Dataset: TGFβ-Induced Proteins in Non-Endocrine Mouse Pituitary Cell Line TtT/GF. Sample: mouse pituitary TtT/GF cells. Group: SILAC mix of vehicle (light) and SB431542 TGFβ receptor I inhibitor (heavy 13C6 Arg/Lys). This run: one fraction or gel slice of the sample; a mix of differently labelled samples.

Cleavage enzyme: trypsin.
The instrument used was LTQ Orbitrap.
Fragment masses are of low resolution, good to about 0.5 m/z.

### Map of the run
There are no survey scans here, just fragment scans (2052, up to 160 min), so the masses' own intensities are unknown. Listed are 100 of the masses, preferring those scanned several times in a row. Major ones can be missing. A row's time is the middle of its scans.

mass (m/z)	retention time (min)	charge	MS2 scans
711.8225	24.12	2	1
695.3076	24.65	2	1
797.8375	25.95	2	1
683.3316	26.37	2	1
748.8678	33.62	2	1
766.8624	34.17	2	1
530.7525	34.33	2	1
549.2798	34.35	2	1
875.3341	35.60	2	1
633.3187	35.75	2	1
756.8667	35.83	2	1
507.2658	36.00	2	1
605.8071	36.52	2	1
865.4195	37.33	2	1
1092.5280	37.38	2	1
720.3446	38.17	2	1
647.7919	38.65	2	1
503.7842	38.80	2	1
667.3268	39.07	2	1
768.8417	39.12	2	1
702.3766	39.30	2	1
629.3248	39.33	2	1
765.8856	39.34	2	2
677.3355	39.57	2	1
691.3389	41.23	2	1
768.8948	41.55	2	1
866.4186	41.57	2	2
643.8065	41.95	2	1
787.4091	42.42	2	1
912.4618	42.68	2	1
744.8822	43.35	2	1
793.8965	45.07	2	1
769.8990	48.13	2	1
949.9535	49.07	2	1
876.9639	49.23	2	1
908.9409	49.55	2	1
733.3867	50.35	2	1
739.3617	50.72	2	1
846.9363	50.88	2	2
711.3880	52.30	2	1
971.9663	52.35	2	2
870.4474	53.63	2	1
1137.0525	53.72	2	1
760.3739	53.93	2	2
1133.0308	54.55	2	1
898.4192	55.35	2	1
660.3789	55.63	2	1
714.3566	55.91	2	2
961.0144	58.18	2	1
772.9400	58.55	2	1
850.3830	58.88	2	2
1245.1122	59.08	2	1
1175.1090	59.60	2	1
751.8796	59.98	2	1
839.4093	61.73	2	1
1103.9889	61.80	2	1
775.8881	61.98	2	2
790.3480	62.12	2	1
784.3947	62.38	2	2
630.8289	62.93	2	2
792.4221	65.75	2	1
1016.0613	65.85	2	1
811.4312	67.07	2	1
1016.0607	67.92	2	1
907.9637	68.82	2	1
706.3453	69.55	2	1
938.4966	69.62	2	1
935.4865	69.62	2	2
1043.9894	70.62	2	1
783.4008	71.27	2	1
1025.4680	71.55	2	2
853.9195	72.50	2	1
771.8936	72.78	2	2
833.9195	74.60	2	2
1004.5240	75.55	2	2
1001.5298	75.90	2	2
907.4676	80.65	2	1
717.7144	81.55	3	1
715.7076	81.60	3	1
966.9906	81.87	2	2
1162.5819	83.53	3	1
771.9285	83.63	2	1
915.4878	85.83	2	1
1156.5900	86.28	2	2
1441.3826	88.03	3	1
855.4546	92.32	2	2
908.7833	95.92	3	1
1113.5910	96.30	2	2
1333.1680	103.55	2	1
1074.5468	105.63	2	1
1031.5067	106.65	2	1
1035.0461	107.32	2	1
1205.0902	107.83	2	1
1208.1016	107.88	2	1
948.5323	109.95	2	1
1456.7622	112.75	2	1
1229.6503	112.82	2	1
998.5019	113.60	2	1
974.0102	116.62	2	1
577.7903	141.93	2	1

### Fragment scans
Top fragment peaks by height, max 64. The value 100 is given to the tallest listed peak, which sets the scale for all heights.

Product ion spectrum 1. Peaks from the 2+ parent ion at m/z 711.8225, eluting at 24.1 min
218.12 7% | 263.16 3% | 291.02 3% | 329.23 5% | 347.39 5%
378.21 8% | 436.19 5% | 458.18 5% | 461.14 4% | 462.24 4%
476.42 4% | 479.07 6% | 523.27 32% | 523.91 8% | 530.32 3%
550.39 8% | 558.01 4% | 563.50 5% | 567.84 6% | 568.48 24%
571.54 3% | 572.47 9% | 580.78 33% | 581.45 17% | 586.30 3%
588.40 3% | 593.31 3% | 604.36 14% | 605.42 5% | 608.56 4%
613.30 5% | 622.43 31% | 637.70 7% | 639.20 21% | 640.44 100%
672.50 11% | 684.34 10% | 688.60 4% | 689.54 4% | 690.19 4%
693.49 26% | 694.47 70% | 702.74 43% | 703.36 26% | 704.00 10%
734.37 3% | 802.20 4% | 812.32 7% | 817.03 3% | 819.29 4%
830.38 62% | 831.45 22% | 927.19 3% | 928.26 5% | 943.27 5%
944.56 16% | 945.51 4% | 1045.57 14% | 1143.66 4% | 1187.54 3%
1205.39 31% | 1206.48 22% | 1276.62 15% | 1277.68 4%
Ranking:
- FDDTNPEKEEAK (very high, 99%)
Explained peaks: y(2) at 218.12; b(2) at 263.16; y(3)-H2O at 329.23; y(3) at 347.39; b(3) at 378.21; y(4)-H2O at 458.18; b(4)-H2O at 461.14; y(4) at 476.42; b(4) at 479.07; y(9)^2+ at 523.27; y(10)^2+ at 580.78; y(5)-H2O at 586.30; b(5) at 593.31; y(5) at 604.36; y(5) M+1 at 605.42; b(11)^2+ at 639.20; b(6)-H2O at 672.50; b(6) at 690.19; precursor-H2O^2+ at 702.74; b(7)-NH3 at 802.20; y(7)-H2O at 812.32; b(7) at 819.29; y(7) at 830.38; y(7) M+1 at 831.45; y(8) at 944.56; y(8) M+1 at 945.51; y(9) at 1045.57; y(10)-NH3 at 1143.66; b(10)-H2O at 1187.54; b(10) at 1205.39; b(10) M+1 at 1206.48; b(11) at 1276.62; b(11) M+1 at 1277.68

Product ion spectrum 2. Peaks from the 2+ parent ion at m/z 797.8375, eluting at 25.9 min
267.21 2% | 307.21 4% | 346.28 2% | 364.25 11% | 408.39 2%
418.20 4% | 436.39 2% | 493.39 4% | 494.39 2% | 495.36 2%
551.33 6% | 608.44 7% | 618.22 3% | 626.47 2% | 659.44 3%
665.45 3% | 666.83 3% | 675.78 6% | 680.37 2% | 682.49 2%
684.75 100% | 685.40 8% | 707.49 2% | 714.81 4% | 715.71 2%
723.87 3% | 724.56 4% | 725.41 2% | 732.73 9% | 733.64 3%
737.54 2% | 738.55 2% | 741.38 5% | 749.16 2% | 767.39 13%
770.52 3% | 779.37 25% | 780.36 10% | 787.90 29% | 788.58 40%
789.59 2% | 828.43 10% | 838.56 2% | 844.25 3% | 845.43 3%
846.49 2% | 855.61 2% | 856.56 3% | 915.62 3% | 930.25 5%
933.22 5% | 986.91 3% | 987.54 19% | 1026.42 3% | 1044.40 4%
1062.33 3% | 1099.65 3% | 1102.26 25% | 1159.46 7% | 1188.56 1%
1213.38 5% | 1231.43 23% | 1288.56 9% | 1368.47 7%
Ranking:
- IIHEDGYSEDEC[Carbamidomethyl]K (very high, 99%)
Explained peaks: y(2) at 307.21; b(3)-H2O at 346.28; b(3) at 364.25; y(3)-H2O at 418.20; b(4) at 493.39; y(4) at 551.33; b(5) at 608.44; b(6) at 665.45; y(5) at 680.37; y(11)^2+ at 684.75; y(12)-H2O^2+ or y(12)-NH3^2+ at 732.73; y(12)^2+ at 741.38; y(6) at 767.39; precursor-H2O^2+ at 788.58; b(7) at 828.43; b(8) at 915.62; y(7) at 930.25; y(8) at 987.54; b(9)-H2O at 1026.42; b(9) at 1044.40; y(9) at 1102.26; b(10) at 1159.46; y(10)-H2O at 1213.38; y(10) at 1231.43; b(11) at 1288.56; y(11) at 1368.47

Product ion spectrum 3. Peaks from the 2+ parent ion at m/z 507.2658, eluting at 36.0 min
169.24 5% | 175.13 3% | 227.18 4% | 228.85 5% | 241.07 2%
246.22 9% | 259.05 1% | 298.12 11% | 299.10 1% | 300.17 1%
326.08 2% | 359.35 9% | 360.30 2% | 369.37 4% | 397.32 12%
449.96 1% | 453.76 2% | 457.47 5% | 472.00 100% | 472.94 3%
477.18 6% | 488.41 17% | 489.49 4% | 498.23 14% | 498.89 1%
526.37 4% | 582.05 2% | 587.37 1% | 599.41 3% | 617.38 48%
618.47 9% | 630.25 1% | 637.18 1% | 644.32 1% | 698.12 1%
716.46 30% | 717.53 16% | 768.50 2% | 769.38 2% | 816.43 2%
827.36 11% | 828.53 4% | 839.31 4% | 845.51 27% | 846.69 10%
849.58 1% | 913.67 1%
Ranking:
- APEVEELAR (very high, 99%)
Explained peaks: b(2) at 169.24; y(1) at 175.13; y(2) at 246.22; b(3) at 298.12; y(3) at 359.35; y(3) M+1 at 360.30; a(4) at 369.37; b(4) at 397.32; y(8)^2+ at 472.00; y(4) at 488.41; y(4) M+1 at 489.49; precursor-H2O^2+ at 498.23; b(5) at 526.37; y(5)-H2O at 599.41; y(5) at 617.38; y(5) M+1 at 618.47; y(6) at 716.46; y(6) M+1 at 717.53; y(7)-H2O at 827.36; b(8) at 839.31; y(7) at 845.51; y(7) M+1 at 846.69

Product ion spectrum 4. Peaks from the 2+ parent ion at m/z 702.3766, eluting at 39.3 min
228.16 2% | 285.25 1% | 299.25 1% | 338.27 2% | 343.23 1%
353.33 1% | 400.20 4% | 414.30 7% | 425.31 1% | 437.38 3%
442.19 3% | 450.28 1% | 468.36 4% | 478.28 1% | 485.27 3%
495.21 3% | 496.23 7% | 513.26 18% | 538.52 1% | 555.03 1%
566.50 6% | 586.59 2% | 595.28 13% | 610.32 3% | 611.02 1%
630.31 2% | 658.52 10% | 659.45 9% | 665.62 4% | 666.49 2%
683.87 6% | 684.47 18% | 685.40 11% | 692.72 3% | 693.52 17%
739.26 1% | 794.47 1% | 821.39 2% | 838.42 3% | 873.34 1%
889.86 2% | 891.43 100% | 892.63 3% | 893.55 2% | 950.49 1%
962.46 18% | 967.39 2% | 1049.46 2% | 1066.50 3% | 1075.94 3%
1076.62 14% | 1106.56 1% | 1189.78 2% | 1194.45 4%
Ranking:
- VDINAPEVEVQGK[Label:13C(6)] (very high, 99%)
Explained peaks: y(3) at 338.27; a(4) at 414.30; y(4) at 437.38; b(4) at 442.19; a(5) at 485.27; b(5)-H2O at 495.21; b(5)-NH3 at 496.23; b(5) at 513.26; y(5) at 566.50; y(11)^2+ at 595.28; b(6) at 610.32; precursor-H2O^2+ at 693.52; b(8) at 838.42; y(8) at 891.43; y(8) M+1 at 892.63; y(9) at 962.46; b(9) at 967.39; b(10) at 1066.50; y(10) at 1076.62; b(11) at 1194.45

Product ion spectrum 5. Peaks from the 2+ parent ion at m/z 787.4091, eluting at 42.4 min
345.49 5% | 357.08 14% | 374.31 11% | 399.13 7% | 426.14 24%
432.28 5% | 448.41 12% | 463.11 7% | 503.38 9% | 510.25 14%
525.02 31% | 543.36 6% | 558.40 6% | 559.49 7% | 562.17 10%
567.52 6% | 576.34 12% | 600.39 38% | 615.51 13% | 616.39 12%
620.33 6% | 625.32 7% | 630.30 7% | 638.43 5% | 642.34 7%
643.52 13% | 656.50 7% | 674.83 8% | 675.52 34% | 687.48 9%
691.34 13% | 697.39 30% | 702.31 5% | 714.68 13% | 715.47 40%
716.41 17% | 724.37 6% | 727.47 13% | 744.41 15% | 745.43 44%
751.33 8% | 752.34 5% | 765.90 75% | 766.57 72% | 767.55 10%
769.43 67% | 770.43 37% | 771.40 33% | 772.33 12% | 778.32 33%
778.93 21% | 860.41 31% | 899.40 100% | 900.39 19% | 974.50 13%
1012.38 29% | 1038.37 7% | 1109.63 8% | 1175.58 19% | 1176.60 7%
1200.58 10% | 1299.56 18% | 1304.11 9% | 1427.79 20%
Ranking:
- VAVEYLDPSPEVQK (very high, 99%)
Explained peaks: y(3)-NH3 at 357.08; y(3) at 374.31; b(4) at 399.13; y(4) at 503.38; b(5) at 562.17; y(5) at 600.39; b(6) at 675.52; y(6) at 687.48; y(12)^2+ at 702.31; precursor-H2O^2+ at 778.32; y(8) at 899.40; y(8) M+1 at 900.39; b(9) at 974.50; y(9) at 1012.38; y(10) at 1175.58; y(10) M+1 at 1176.60; b(11) at 1200.58; b(12) at 1299.56; b(13) at 1427.79

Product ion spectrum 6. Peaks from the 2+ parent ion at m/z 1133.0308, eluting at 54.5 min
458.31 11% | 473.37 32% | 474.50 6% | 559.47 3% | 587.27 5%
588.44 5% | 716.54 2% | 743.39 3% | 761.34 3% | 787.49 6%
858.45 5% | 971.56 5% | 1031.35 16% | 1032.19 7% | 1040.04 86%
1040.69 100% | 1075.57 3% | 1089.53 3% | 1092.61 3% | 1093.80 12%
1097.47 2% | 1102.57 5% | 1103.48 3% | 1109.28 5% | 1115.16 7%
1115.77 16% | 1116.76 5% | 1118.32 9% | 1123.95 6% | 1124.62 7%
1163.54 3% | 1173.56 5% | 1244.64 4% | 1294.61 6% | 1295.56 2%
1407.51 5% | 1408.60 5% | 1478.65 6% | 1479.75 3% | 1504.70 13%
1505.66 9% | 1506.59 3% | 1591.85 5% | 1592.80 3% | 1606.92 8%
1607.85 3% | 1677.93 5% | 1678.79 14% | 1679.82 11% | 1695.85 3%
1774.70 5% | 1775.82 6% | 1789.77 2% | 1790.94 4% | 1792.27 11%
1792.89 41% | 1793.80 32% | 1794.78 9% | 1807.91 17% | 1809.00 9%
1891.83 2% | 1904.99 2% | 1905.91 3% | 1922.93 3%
Ranking:
- ADRDESSPYAAMLAAQDVAQR (very high, 99%)
Explained peaks: b(4) at 458.31; y(4) at 473.37; y(4) M+1 at 474.50; a(5) at 559.47; b(5) at 587.27; y(6) at 716.54; b(7)-H2O at 743.39; b(7) at 761.34; y(7) at 787.49; y(9) at 971.56; y(19)-H2O^2+ at 1031.35; y(19)^2+ at 1040.04; b(10)-NH3 at 1075.57; b(10) at 1092.61; y(10) at 1102.57; y(10) M+1 at 1103.48; b(11) at 1163.54; y(11) at 1173.56; y(12) at 1244.64; b(12) at 1294.61; b(12) M+1 at 1295.56; b(14) at 1478.65; b(14) M+1 at 1479.75; y(14) at 1504.70; y(14) M+1 at 1505.66; y(15) at 1591.85; y(15) M+1 at 1592.80; b(16) at 1677.93; y(16) at 1678.79; y(16) M+1 at 1679.82; y(17)-NH3 at 1790.94; b(17) at 1792.89; b(17) M+1 at 1793.80; y(17) at 1807.91; y(17) M+1 at 1809.00; b(18) at 1891.83; y(18)-H2O at 1904.99; y(18) at 1922.93

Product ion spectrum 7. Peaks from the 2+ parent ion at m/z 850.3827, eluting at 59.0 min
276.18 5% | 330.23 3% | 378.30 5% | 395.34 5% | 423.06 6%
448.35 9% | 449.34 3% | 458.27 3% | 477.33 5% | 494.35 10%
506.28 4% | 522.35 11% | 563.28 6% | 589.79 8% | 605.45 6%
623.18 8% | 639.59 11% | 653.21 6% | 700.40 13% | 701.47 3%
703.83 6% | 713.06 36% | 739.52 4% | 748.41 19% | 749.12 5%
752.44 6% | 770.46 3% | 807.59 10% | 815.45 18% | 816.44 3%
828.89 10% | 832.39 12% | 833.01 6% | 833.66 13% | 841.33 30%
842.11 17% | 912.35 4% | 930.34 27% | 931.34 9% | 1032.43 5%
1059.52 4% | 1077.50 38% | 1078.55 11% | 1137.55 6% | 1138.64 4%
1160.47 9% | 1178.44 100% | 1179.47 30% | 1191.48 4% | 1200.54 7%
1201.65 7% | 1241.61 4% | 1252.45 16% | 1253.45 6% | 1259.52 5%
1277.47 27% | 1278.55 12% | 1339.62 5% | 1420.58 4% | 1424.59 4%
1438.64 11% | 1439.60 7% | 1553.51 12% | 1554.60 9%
Ranking:
- GFAFVTFDDHDSVDK (very high, 99%)
Explained peaks: b(3) at 276.18; a(4) at 395.34; b(4) at 423.06; y(4) at 448.35; y(4) M+1 at 449.34; a(5) at 494.35; b(5) at 522.35; y(5) at 563.28; y(10)^2+ at 589.79; b(6)-H2O at 605.45; b(6) at 623.18; y(11)^2+ at 639.59; y(6) at 700.40; y(6) M+1 at 701.47; y(12)^2+ at 713.06; y(13)^2+ at 748.41; b(7)-H2O at 752.44; b(7) at 770.46; y(7) at 815.45; y(7) M+1 at 816.44; precursor-H2O^2+ at 841.33; y(8)-H2O at 912.35; y(8) at 930.34; y(8) M+1 at 931.34; y(9)-H2O at 1059.52; y(9) at 1077.50; y(9) M+1 at 1078.55; b(10) at 1137.55; b(10) M+1 at 1138.64; y(10)-H2O at 1160.47; y(10) at 1178.44; y(10) M+1 at 1179.47; b(11) at 1252.45; b(11) M+1 at 1253.45; y(11)-H2O at 1259.52; y(11) at 1277.47; y(11) M+1 at 1278.55; b(12) at 1339.62; b(13)-H2O at 1420.58; y(12) at 1424.59; b(13) at 1438.64; b(13) M+1 at 1439.60; b(14) at 1553.51; b(14) M+1 at 1554.60

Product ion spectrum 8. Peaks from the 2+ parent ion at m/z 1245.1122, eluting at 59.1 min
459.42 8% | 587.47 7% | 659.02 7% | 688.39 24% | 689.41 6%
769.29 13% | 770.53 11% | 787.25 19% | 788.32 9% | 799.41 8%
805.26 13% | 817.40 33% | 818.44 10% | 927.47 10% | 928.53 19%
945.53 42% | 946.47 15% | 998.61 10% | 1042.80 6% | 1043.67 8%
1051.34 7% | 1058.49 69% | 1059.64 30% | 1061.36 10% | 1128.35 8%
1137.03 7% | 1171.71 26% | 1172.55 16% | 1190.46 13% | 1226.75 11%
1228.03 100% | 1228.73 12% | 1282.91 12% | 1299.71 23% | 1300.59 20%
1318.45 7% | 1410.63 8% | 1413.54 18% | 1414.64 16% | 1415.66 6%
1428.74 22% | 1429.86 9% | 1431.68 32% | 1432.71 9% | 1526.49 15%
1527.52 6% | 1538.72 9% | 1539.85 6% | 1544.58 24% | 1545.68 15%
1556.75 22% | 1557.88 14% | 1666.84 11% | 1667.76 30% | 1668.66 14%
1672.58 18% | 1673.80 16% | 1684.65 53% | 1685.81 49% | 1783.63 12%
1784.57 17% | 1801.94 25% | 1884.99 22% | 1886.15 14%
Ranking:
- SEEMQTVQQEQILQETQALQK (very high, 99%)
Explained peaks: y(4) at 459.42; y(5) at 587.47; y(6) at 688.39; b(7)-H2O at 787.25; y(7)-H2O at 799.41; b(7) at 805.26; y(7) at 817.40; y(7) M+1 at 818.44; y(8)-H2O at 927.47; y(8)-NH3 at 928.53; y(8) at 945.53; y(8) M+1 at 946.47; b(9)-H2O at 1043.67; y(9) at 1058.49; y(9) M+1 at 1059.64; b(9) at 1061.36; y(19)^2+ at 1137.03; y(10) at 1171.71; b(10) at 1190.46; y(11) at 1299.71; b(11) at 1318.45; b(12)-H2O at 1413.54; y(12) at 1428.74; y(12) M+1 at 1429.86; b(12) at 1431.68; b(12) M+1 at 1432.71; y(13)-H2O at 1538.72; b(13) at 1544.58; b(13) M+1 at 1545.68; y(13) at 1556.75; y(13) M+1 at 1557.88; y(14)-H2O at 1666.84; y(14)-NH3 at 1667.76; y(14)-NH3 M+1 at 1668.66; b(14) at 1672.58; y(14) at 1684.65; y(14) M+1 at 1685.81; b(15) at 1801.94; y(16) at 1884.99; y(16) M+1 at 1886.15

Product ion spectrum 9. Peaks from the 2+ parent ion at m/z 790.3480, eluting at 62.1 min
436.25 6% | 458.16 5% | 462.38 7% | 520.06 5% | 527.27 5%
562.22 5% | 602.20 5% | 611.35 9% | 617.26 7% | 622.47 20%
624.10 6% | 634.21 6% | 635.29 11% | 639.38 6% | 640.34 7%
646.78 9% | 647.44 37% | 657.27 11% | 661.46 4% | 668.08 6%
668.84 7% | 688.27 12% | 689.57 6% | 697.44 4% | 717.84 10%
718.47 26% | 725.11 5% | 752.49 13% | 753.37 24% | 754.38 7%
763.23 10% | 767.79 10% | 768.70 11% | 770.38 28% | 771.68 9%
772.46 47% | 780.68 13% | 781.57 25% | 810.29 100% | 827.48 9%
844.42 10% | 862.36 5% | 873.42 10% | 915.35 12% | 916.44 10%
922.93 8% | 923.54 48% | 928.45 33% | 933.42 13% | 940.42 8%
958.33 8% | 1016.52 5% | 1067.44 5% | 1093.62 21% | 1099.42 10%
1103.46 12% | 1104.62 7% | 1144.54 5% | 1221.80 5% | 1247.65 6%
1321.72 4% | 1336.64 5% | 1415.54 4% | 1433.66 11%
Ranking:
- GWDQGLLGMC[Carbamidomethyl]EGEK (very high, 99%)
Explained peaks: y(4) at 462.38; b(5)-NH3 at 527.27; y(11)^2+ at 611.35; y(5) at 622.47; b(6)-H2O at 639.38; b(6)-NH3 at 640.34; b(6) at 657.27; y(12)^2+ at 668.84; b(7)-H2O at 752.49; y(6) at 753.37; y(6) M+1 at 754.38; b(7) at 770.38; precursor-H2O^2+ at 781.57; y(7) at 810.29; b(8) at 827.48; y(8) at 923.54; b(9)-H2O at 940.42; b(9) at 958.33; y(10) at 1093.62; y(11) at 1221.80; b(11) at 1247.65; y(12) at 1336.64; b(13)-H2O at 1415.54; b(13) at 1433.66

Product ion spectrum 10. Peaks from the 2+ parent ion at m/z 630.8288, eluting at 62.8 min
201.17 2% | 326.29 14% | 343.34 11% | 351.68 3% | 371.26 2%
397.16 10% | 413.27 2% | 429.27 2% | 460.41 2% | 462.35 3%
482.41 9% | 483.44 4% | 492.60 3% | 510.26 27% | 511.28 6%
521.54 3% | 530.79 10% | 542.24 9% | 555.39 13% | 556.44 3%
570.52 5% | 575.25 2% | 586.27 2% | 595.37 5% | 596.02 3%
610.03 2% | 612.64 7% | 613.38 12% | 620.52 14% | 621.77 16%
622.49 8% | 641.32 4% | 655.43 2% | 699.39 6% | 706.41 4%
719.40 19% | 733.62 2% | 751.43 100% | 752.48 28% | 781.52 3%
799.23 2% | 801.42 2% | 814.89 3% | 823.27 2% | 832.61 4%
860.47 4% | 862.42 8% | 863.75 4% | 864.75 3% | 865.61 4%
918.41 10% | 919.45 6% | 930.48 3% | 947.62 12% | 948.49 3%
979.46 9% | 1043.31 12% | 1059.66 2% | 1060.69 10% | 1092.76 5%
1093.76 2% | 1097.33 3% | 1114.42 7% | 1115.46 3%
Ranking:
- AEIDLVC[Carbamidomethyl]ELAK (very high, 99%)
Explained peaks: b(4) at 429.27; y(4) at 460.41; y(9)^2+ at 530.79; b(5) at 542.24; y(10)^2+ at 595.37; a(6) at 613.38; y(5) at 620.52; precursor-H2O^2+ at 621.77; b(6) at 641.32; y(6) at 719.40; b(7) at 801.42; y(7) at 832.61; y(8) at 947.62; y(8) M+1 at 948.49; b(9) at 1043.31; y(9) at 1060.69; b(10) at 1114.42; b(10) M+1 at 1115.46

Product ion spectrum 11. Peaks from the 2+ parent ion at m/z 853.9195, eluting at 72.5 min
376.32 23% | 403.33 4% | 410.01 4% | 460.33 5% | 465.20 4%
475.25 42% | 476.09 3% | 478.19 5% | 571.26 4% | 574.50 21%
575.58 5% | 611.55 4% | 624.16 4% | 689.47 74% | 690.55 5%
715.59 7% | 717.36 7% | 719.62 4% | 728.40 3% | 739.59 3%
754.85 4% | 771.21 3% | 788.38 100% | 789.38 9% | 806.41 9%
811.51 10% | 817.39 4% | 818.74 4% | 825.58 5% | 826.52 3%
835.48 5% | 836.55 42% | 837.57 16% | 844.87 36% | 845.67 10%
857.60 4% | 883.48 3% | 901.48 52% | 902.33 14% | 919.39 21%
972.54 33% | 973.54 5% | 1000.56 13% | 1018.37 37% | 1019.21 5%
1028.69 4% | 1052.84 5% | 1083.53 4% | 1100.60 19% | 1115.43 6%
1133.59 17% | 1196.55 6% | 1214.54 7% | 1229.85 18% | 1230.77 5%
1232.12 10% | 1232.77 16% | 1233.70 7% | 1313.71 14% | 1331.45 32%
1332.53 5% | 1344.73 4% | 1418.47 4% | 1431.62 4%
Ranking:
- GFGTDEQAIVDVVSNR (very high, 99%)
Explained peaks: y(3) at 376.32; y(4) at 475.25; y(4) M+1 at 476.09; b(5) at 478.19; y(5) at 574.50; y(5) M+1 at 575.58; y(6) at 689.47; y(6) M+1 at 690.55; b(7)-H2O at 717.36; y(7) at 788.38; b(8) at 806.41; y(15)^2+ at 825.58; precursor-H2O^2+ at 844.87; y(8)-H2O at 883.48; y(8) at 901.48; y(8) M+1 at 902.33; b(9) at 919.39; y(9) at 972.54; y(9) M+1 at 973.54; b(10)-H2O at 1000.56; b(10) at 1018.37; b(10) M+1 at 1019.21; y(10)-NH3 at 1083.53; y(10) at 1100.60; b(11)-H2O at 1115.43; b(11) at 1133.59; b(12)-H2O at 1214.54; y(11) at 1229.85; y(11) M+1 at 1230.77; b(12) at 1232.77; b(12) M+1 at 1233.70; b(13)-H2O at 1313.71; b(13) at 1331.45; b(13) M+1 at 1332.53; y(12) at 1344.73

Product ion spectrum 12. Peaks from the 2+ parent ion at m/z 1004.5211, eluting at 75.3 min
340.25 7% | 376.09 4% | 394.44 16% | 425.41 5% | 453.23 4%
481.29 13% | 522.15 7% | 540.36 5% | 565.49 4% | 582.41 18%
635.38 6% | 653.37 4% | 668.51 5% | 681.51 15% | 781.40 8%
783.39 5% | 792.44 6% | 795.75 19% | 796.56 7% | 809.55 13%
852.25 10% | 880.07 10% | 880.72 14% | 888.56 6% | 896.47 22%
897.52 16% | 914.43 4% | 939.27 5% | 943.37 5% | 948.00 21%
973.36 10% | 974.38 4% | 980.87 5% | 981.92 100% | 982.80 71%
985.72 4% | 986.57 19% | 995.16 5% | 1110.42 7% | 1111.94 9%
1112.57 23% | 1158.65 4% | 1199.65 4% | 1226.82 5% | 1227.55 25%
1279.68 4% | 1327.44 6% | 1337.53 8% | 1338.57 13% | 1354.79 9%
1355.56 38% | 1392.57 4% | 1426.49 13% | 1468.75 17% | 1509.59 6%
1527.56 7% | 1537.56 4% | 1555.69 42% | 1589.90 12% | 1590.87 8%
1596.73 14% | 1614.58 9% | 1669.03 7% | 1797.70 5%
Ranking:
- IPEISIQDMTAQVTSPSGK[Label:13C(6)] (very high, 99%)
Explained peaks: b(3) at 340.25; y(4)-H2O at 376.09; y(4) at 394.44; a(4) at 425.41; b(4) at 453.23; y(5) at 481.29; b(5)-H2O at 522.15; b(5) at 540.36; y(6) at 582.41; b(6)-H2O at 635.38; b(6) at 653.37; y(7) at 681.51; b(7) at 781.40; y(8)-NH3 at 792.44; y(8) at 809.55; y(9) at 880.72; b(8) at 896.47; b(8) M+1 at 897.52; y(18)^2+ at 948.00; y(10) at 981.92; y(10) M+1 at 982.80; b(10)-H2O at 1110.42; y(11) at 1112.57; b(11) at 1199.65; y(12) at 1227.55; y(13)-H2O at 1337.53; y(13)-NH3 at 1338.57; y(13) at 1355.56; b(13) at 1426.49; y(14) at 1468.75; b(14)-H2O at 1509.59; y(15) at 1555.69; b(15)-H2O at 1596.73; b(15) at 1614.58; y(16) at 1669.03

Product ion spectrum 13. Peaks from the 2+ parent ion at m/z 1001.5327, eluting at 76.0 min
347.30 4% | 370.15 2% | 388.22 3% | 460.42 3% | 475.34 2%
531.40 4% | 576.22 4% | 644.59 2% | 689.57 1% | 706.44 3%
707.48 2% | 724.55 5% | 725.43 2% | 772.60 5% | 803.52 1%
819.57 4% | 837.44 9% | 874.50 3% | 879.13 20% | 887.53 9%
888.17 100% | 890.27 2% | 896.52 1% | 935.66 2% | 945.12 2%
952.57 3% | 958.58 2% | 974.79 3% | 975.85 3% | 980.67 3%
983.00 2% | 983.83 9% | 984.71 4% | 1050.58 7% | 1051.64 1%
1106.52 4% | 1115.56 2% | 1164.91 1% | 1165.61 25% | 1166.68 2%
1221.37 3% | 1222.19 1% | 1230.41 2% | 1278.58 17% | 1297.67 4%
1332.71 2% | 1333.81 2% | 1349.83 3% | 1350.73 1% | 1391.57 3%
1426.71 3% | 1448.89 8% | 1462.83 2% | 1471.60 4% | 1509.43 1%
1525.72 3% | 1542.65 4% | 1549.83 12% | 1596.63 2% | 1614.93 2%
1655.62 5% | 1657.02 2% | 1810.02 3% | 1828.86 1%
Ranking:
- LNPQTGLIDYDQLALTAR (very high, 99%)
Explained peaks: y(3) at 347.30; y(4) at 460.42; y(5) at 531.40; y(6) at 644.59; b(7)-H2O at 706.44; b(7) at 724.55; b(7) M+1 at 725.43; y(7) at 772.60; b(8)-H2O at 819.57; b(8) at 837.44; y(16)-H2O^2+ at 879.13; y(8) at 887.53; y(16)^2+ at 888.17; b(9)-NH3 at 935.66; b(9) at 952.57; y(9) at 1050.58; y(9) M+1 at 1051.64; b(10) at 1115.56; y(10) at 1165.61; y(10) M+1 at 1166.68; y(11) at 1278.58; y(13) at 1448.89; b(13) at 1471.60; b(14)-NH3 at 1525.72; b(14) at 1542.65; y(14) at 1549.83; b(17)-H2O at 1810.02

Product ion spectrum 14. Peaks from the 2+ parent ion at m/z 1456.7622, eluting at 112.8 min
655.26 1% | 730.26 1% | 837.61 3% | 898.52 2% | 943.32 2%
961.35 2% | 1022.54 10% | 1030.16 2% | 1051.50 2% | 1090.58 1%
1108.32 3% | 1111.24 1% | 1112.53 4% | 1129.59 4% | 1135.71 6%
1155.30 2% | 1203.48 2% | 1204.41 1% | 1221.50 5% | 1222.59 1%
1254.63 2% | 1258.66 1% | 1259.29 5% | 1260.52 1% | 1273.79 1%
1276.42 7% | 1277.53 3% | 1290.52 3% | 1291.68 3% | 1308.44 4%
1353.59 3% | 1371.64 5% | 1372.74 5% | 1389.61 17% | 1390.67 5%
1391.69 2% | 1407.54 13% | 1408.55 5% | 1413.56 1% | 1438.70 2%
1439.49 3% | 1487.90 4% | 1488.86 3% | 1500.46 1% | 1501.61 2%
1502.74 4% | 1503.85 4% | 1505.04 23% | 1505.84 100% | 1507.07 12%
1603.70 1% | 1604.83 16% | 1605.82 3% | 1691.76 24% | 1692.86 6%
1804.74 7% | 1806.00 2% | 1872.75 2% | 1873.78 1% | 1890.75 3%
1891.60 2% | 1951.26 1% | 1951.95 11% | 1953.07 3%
Ranking:
- GLYGINEDVFLSVPC[Carbamidomethyl]ILGQNGISDVVK[Label:13C(6)] (high, 90%)
Explained peaks: b(9)-H2O at 943.32; b(9) at 961.35; y(10) at 1022.54; b(10) at 1108.32; y(11) at 1135.71; b(11)-H2O at 1203.48; b(11) at 1221.50; b(11) M+1 at 1222.59; b(12)-H2O at 1290.52; b(12)-NH3 at 1291.68; b(12) at 1308.44; y(25)^2+ at 1371.64; b(13)-H2O at 1389.61; b(13) at 1407.54; y(14) at 1505.84; y(15) at 1604.83; y(15) M+1 at 1605.82; y(16) at 1691.76; y(16) M+1 at 1692.86; y(17) at 1804.74; b(17) at 1890.75; b(17) M+1 at 1891.60; y(18) at 1951.95; y(18) M+1 at 1953.07

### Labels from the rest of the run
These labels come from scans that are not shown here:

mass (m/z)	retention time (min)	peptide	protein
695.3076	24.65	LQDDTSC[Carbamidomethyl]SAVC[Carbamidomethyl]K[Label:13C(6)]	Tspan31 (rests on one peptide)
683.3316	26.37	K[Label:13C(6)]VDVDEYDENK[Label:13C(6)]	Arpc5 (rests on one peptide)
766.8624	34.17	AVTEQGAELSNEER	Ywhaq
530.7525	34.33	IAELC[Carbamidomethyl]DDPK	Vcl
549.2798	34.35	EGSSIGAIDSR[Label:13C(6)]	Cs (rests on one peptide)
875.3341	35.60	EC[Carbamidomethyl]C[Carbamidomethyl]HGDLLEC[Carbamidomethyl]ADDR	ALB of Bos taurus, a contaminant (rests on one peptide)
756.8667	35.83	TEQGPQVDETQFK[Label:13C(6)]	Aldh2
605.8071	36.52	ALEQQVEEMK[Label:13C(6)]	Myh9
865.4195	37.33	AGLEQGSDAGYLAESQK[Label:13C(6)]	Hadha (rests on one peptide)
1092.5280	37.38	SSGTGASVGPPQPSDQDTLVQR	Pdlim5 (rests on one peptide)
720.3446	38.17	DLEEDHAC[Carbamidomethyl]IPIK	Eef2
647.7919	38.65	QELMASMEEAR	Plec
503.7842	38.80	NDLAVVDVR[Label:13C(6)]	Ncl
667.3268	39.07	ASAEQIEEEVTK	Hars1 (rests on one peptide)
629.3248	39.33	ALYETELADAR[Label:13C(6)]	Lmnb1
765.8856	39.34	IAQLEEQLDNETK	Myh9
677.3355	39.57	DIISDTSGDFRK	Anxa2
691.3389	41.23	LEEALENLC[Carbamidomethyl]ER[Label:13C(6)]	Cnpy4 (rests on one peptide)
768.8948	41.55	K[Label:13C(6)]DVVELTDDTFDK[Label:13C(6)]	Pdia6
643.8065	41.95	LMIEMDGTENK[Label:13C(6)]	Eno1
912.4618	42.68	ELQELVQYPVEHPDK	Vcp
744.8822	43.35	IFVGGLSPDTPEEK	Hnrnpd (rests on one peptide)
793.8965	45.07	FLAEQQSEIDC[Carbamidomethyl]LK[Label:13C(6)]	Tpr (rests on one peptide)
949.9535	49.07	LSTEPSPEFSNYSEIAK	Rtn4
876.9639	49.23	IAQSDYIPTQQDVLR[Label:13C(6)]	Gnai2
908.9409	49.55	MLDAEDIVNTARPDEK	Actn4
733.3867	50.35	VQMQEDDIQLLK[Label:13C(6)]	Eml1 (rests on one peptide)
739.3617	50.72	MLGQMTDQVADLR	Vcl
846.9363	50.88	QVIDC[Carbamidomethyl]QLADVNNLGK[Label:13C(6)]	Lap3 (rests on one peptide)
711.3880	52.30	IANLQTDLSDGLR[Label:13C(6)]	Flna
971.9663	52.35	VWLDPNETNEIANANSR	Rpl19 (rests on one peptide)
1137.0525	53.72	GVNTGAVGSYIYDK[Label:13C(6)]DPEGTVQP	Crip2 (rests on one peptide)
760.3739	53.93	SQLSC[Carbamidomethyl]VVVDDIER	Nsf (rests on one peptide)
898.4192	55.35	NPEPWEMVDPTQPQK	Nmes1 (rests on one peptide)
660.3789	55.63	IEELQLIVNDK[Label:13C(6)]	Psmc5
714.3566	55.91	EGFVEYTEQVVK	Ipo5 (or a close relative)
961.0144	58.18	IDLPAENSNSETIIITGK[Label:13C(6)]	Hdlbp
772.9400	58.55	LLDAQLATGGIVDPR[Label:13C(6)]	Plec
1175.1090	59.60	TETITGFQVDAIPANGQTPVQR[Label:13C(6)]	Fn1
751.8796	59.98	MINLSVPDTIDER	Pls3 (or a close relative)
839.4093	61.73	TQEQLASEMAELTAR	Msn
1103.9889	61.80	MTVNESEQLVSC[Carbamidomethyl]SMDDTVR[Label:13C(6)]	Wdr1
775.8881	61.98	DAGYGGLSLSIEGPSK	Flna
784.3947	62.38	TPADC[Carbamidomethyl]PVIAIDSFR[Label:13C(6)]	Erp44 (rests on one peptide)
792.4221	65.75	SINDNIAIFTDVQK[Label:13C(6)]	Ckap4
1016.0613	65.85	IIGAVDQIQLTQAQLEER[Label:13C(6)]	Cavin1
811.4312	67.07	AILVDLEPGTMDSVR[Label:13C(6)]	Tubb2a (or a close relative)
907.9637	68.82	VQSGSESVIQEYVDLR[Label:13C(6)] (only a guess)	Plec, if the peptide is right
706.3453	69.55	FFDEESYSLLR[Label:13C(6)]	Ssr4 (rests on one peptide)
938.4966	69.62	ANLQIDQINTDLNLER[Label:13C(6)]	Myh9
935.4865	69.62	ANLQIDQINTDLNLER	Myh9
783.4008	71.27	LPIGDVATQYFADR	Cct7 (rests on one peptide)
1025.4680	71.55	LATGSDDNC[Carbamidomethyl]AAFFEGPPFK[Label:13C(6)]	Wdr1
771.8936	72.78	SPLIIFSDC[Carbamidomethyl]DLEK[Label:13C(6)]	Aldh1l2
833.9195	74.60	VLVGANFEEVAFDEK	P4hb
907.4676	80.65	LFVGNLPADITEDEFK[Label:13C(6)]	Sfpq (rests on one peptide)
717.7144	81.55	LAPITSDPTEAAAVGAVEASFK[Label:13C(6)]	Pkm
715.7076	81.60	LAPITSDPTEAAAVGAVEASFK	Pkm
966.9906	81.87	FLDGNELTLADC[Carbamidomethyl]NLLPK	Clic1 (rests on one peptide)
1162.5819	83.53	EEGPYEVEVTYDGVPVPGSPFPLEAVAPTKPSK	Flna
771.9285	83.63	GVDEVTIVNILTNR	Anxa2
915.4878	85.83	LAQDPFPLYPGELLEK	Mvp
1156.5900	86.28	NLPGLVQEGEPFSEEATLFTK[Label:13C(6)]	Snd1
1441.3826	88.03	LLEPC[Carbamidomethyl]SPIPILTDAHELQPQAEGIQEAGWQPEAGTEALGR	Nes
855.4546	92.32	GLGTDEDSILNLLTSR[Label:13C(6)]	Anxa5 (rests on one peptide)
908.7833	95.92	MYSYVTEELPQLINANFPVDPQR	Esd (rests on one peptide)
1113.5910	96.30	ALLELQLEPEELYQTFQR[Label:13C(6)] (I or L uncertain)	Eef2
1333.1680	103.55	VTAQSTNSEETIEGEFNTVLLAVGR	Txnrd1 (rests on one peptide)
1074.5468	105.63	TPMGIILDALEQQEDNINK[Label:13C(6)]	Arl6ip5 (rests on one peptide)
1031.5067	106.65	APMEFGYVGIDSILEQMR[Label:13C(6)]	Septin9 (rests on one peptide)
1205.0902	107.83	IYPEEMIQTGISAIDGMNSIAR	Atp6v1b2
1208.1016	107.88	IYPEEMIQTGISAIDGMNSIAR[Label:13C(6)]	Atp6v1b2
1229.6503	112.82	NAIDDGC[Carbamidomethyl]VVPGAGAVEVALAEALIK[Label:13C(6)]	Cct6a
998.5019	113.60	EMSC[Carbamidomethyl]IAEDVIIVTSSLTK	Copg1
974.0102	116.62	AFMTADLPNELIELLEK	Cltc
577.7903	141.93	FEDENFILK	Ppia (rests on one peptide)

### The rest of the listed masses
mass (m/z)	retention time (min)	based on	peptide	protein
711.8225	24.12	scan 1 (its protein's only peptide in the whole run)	FDDTNPEKEEAK	Qars1 (rests on one peptide)
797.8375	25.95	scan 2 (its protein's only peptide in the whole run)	IIHEDGYSEDEC[Carbamidomethyl]K	Gnai3 (rests on one peptide)
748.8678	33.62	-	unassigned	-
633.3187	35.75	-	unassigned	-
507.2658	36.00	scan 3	APEVEELAR	Nes
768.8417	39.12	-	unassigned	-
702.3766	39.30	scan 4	VDINAPEVEVQGK[Label:13C(6)]	Ahnak
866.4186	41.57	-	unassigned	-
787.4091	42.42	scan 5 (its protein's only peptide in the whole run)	VAVEYLDPSPEVQK	Bub3 (rests on one peptide)
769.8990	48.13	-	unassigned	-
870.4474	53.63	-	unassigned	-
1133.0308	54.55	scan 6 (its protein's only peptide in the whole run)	ADRDESSPYAAMLAAQDVAQR	Rps14 (rests on one peptide)
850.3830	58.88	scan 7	GFAFVTFDDHDSVDK	Hnrnpa1
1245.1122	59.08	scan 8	SEEMQTVQQEQILQETQALQK	Plec
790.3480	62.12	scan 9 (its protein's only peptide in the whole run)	GWDQGLLGMC[Carbamidomethyl]EGEK	Fkbp2 (rests on one peptide)
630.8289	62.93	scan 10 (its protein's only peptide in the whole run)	AEIDLVC[Carbamidomethyl]ELAK	Mthfd1l (rests on one peptide)
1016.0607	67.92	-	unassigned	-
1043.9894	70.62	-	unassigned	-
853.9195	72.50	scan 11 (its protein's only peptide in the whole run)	GFGTDEQAIVDVVSNR	Anxa7 (rests on one peptide)
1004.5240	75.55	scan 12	IPEISIQDMTAQVTSPSGK[Label:13C(6)]	Flna
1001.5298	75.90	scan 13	LNPQTGLIDYDQLALTAR	Shmt2
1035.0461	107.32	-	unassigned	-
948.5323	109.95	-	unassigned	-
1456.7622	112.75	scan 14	GLYGINEDVFLSVPC[Carbamidomethyl]ILGQNGISDVVK[Label:13C(6)]	Ldha

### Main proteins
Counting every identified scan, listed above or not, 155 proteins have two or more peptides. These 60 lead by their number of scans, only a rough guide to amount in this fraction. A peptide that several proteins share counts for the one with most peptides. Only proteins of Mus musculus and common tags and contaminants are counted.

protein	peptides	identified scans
Actin, cytoplasmic 2 (Actg1, P63260) (or a close relative)	4	157
Pyruvate kinase PKM (Pkm, P52480)	6	99
Alpha-enolase (Eno1, P17182)	4	47
Vimentin (Vim, P20152)	6	43
AHNAK nucleoprotein (Ahnak, E9Q616)	23	38
Plectin (Plec, Q9QXS1)	22	35
Myosin-9 (Myh9, Q8VDD5)	17	33
Filamin-A (Flna, Q8BTM8)	15	26
Elongation factor 2 (Eef2, P58252)	8	20
Heat shock cognate 71 kDa protein (Hspa8, P63017)	5	19
Actin, aortic smooth muscle (Acta2, P62737) (or a close relative)	2	18
Heat shock protein HSP 90-beta (Hsp90ab1, P11499)	8	17
Annexin A1 (Anxa1, P10107)	5	15
Protein disulfide-isomerase (P4hb, P09103)	4	15
Elongation factor 1-alpha 1 (Eef1a1, P10126)	3	15
Alpha-actinin-1 (Actn1, Q7TPR4)	9	14
60 kDa heat shock protein, mitochondrial (Hspd1, P63038)	7	14
Alpha-actinin-4 (Actn4, P57780)	7	13
Heterogeneous nuclear ribonucleoprotein A1 (Hnrnpa1, P49312)	4	13
Cytoplasmic dynein 1 heavy chain 1 (Dync1h1, Q9JHU4)	8	11
Vinculin (Vcl, Q64727)	7	10
Spectrin alpha chain, non-erythrocytic 1 (Sptan1, P16546)	7	10
Plastin-3 (Pls3, Q99K51)	6	10
Transitional endoplasmic reticulum ATPase (Vcp, Q01853)	6	9
Clathrin heavy chain 1 (Cltc, Q68FD5)	6	9
Prelamin-A/C (Lmna, P48678)	5	9
Tubulin beta-2A chain (Tubb2a, Q7TMM9) (or a close relative)	2	9
Fibronectin (Fn1, P11276)	6	8
Spectrin beta chain, non-erythrocytic 1 (Sptbn1, Q62261)	5	8
Filamin-B (Flnb, Q80X90)	5	8
Calnexin (Canx, P35564)	4	8
Phosphoglycerate kinase 1 (Pgk1, P09411)	3	8
Aconitate hydratase, mitochondrial (Aco2, Q99KI0)	3	8
Nestin (Nes, Q6P5H2)	5	7
Endoplasmic reticulum chaperone BiP (Hspa5, P20029)	5	7
Annexin A2 (Anxa2, P07356)	4	7
Gelsolin (Gsn, P13020)	3	7
Cytoskeleton-associated protein 4 (Ckap4, Q8BMK4)	5	6
Talin-1 (Tln1, P26039)	5	6
Vigilin (Hdlbp, Q8VDJ3)	4	6
Importin-5 (Ipo5, Q8BKC5)	3	6
Tubulin beta-4B chain (Tubb4b, P68372) (or a close relative)	3	6
T-complex protein 1 subunit beta (Cct2, P80314)	3	6
Moesin (Msn, P26041)	3	6
Nucleolin (Ncl, P09405)	3	6
Annexin A6 (Anxa6, P14824)	3	6
Calcyclin-binding protein (Cacybp, Q9CXW3)	2	6
Lamin-B1 (Lmnb1, P14733)	3	5
WD repeat-containing protein 1 (Wdr1, O88342)	3	5
Fructose-bisphosphate aldolase A (Aldoa, P05064)	3	5
Dipeptidyl peptidase 3 (Dpp3, Q99KK7)	3	5
14-3-3 protein zeta/delta (Ywhaz, P63101)	3	5
Ribonuclease inhibitor (Rnh1, Q91VI7)	3	5
Threonine--tRNA ligase 1, cytoplasmic (Tars1, Q9D0R2)	3	5
Guanine nucleotide-binding protein G(i) subunit alpha-2 (Gnai2, P08752)	3	5
Ubiquitin-ribosomal protein eS31 fusion protein (Rps27a, P62983)	2	5
Staphylococcal nuclease domain-containing protein 1 (Snd1, Q78PY7)	2	5
Serine hydroxymethyltransferase, mitochondrial (Shmt2, Q9CZN7)	2	5
Nucleophosmin (Npm1, Q61937)	2	5
ATP synthase F(1) complex catalytic subunit beta, mitochondrial (Atp5f1b, P56480)	4	4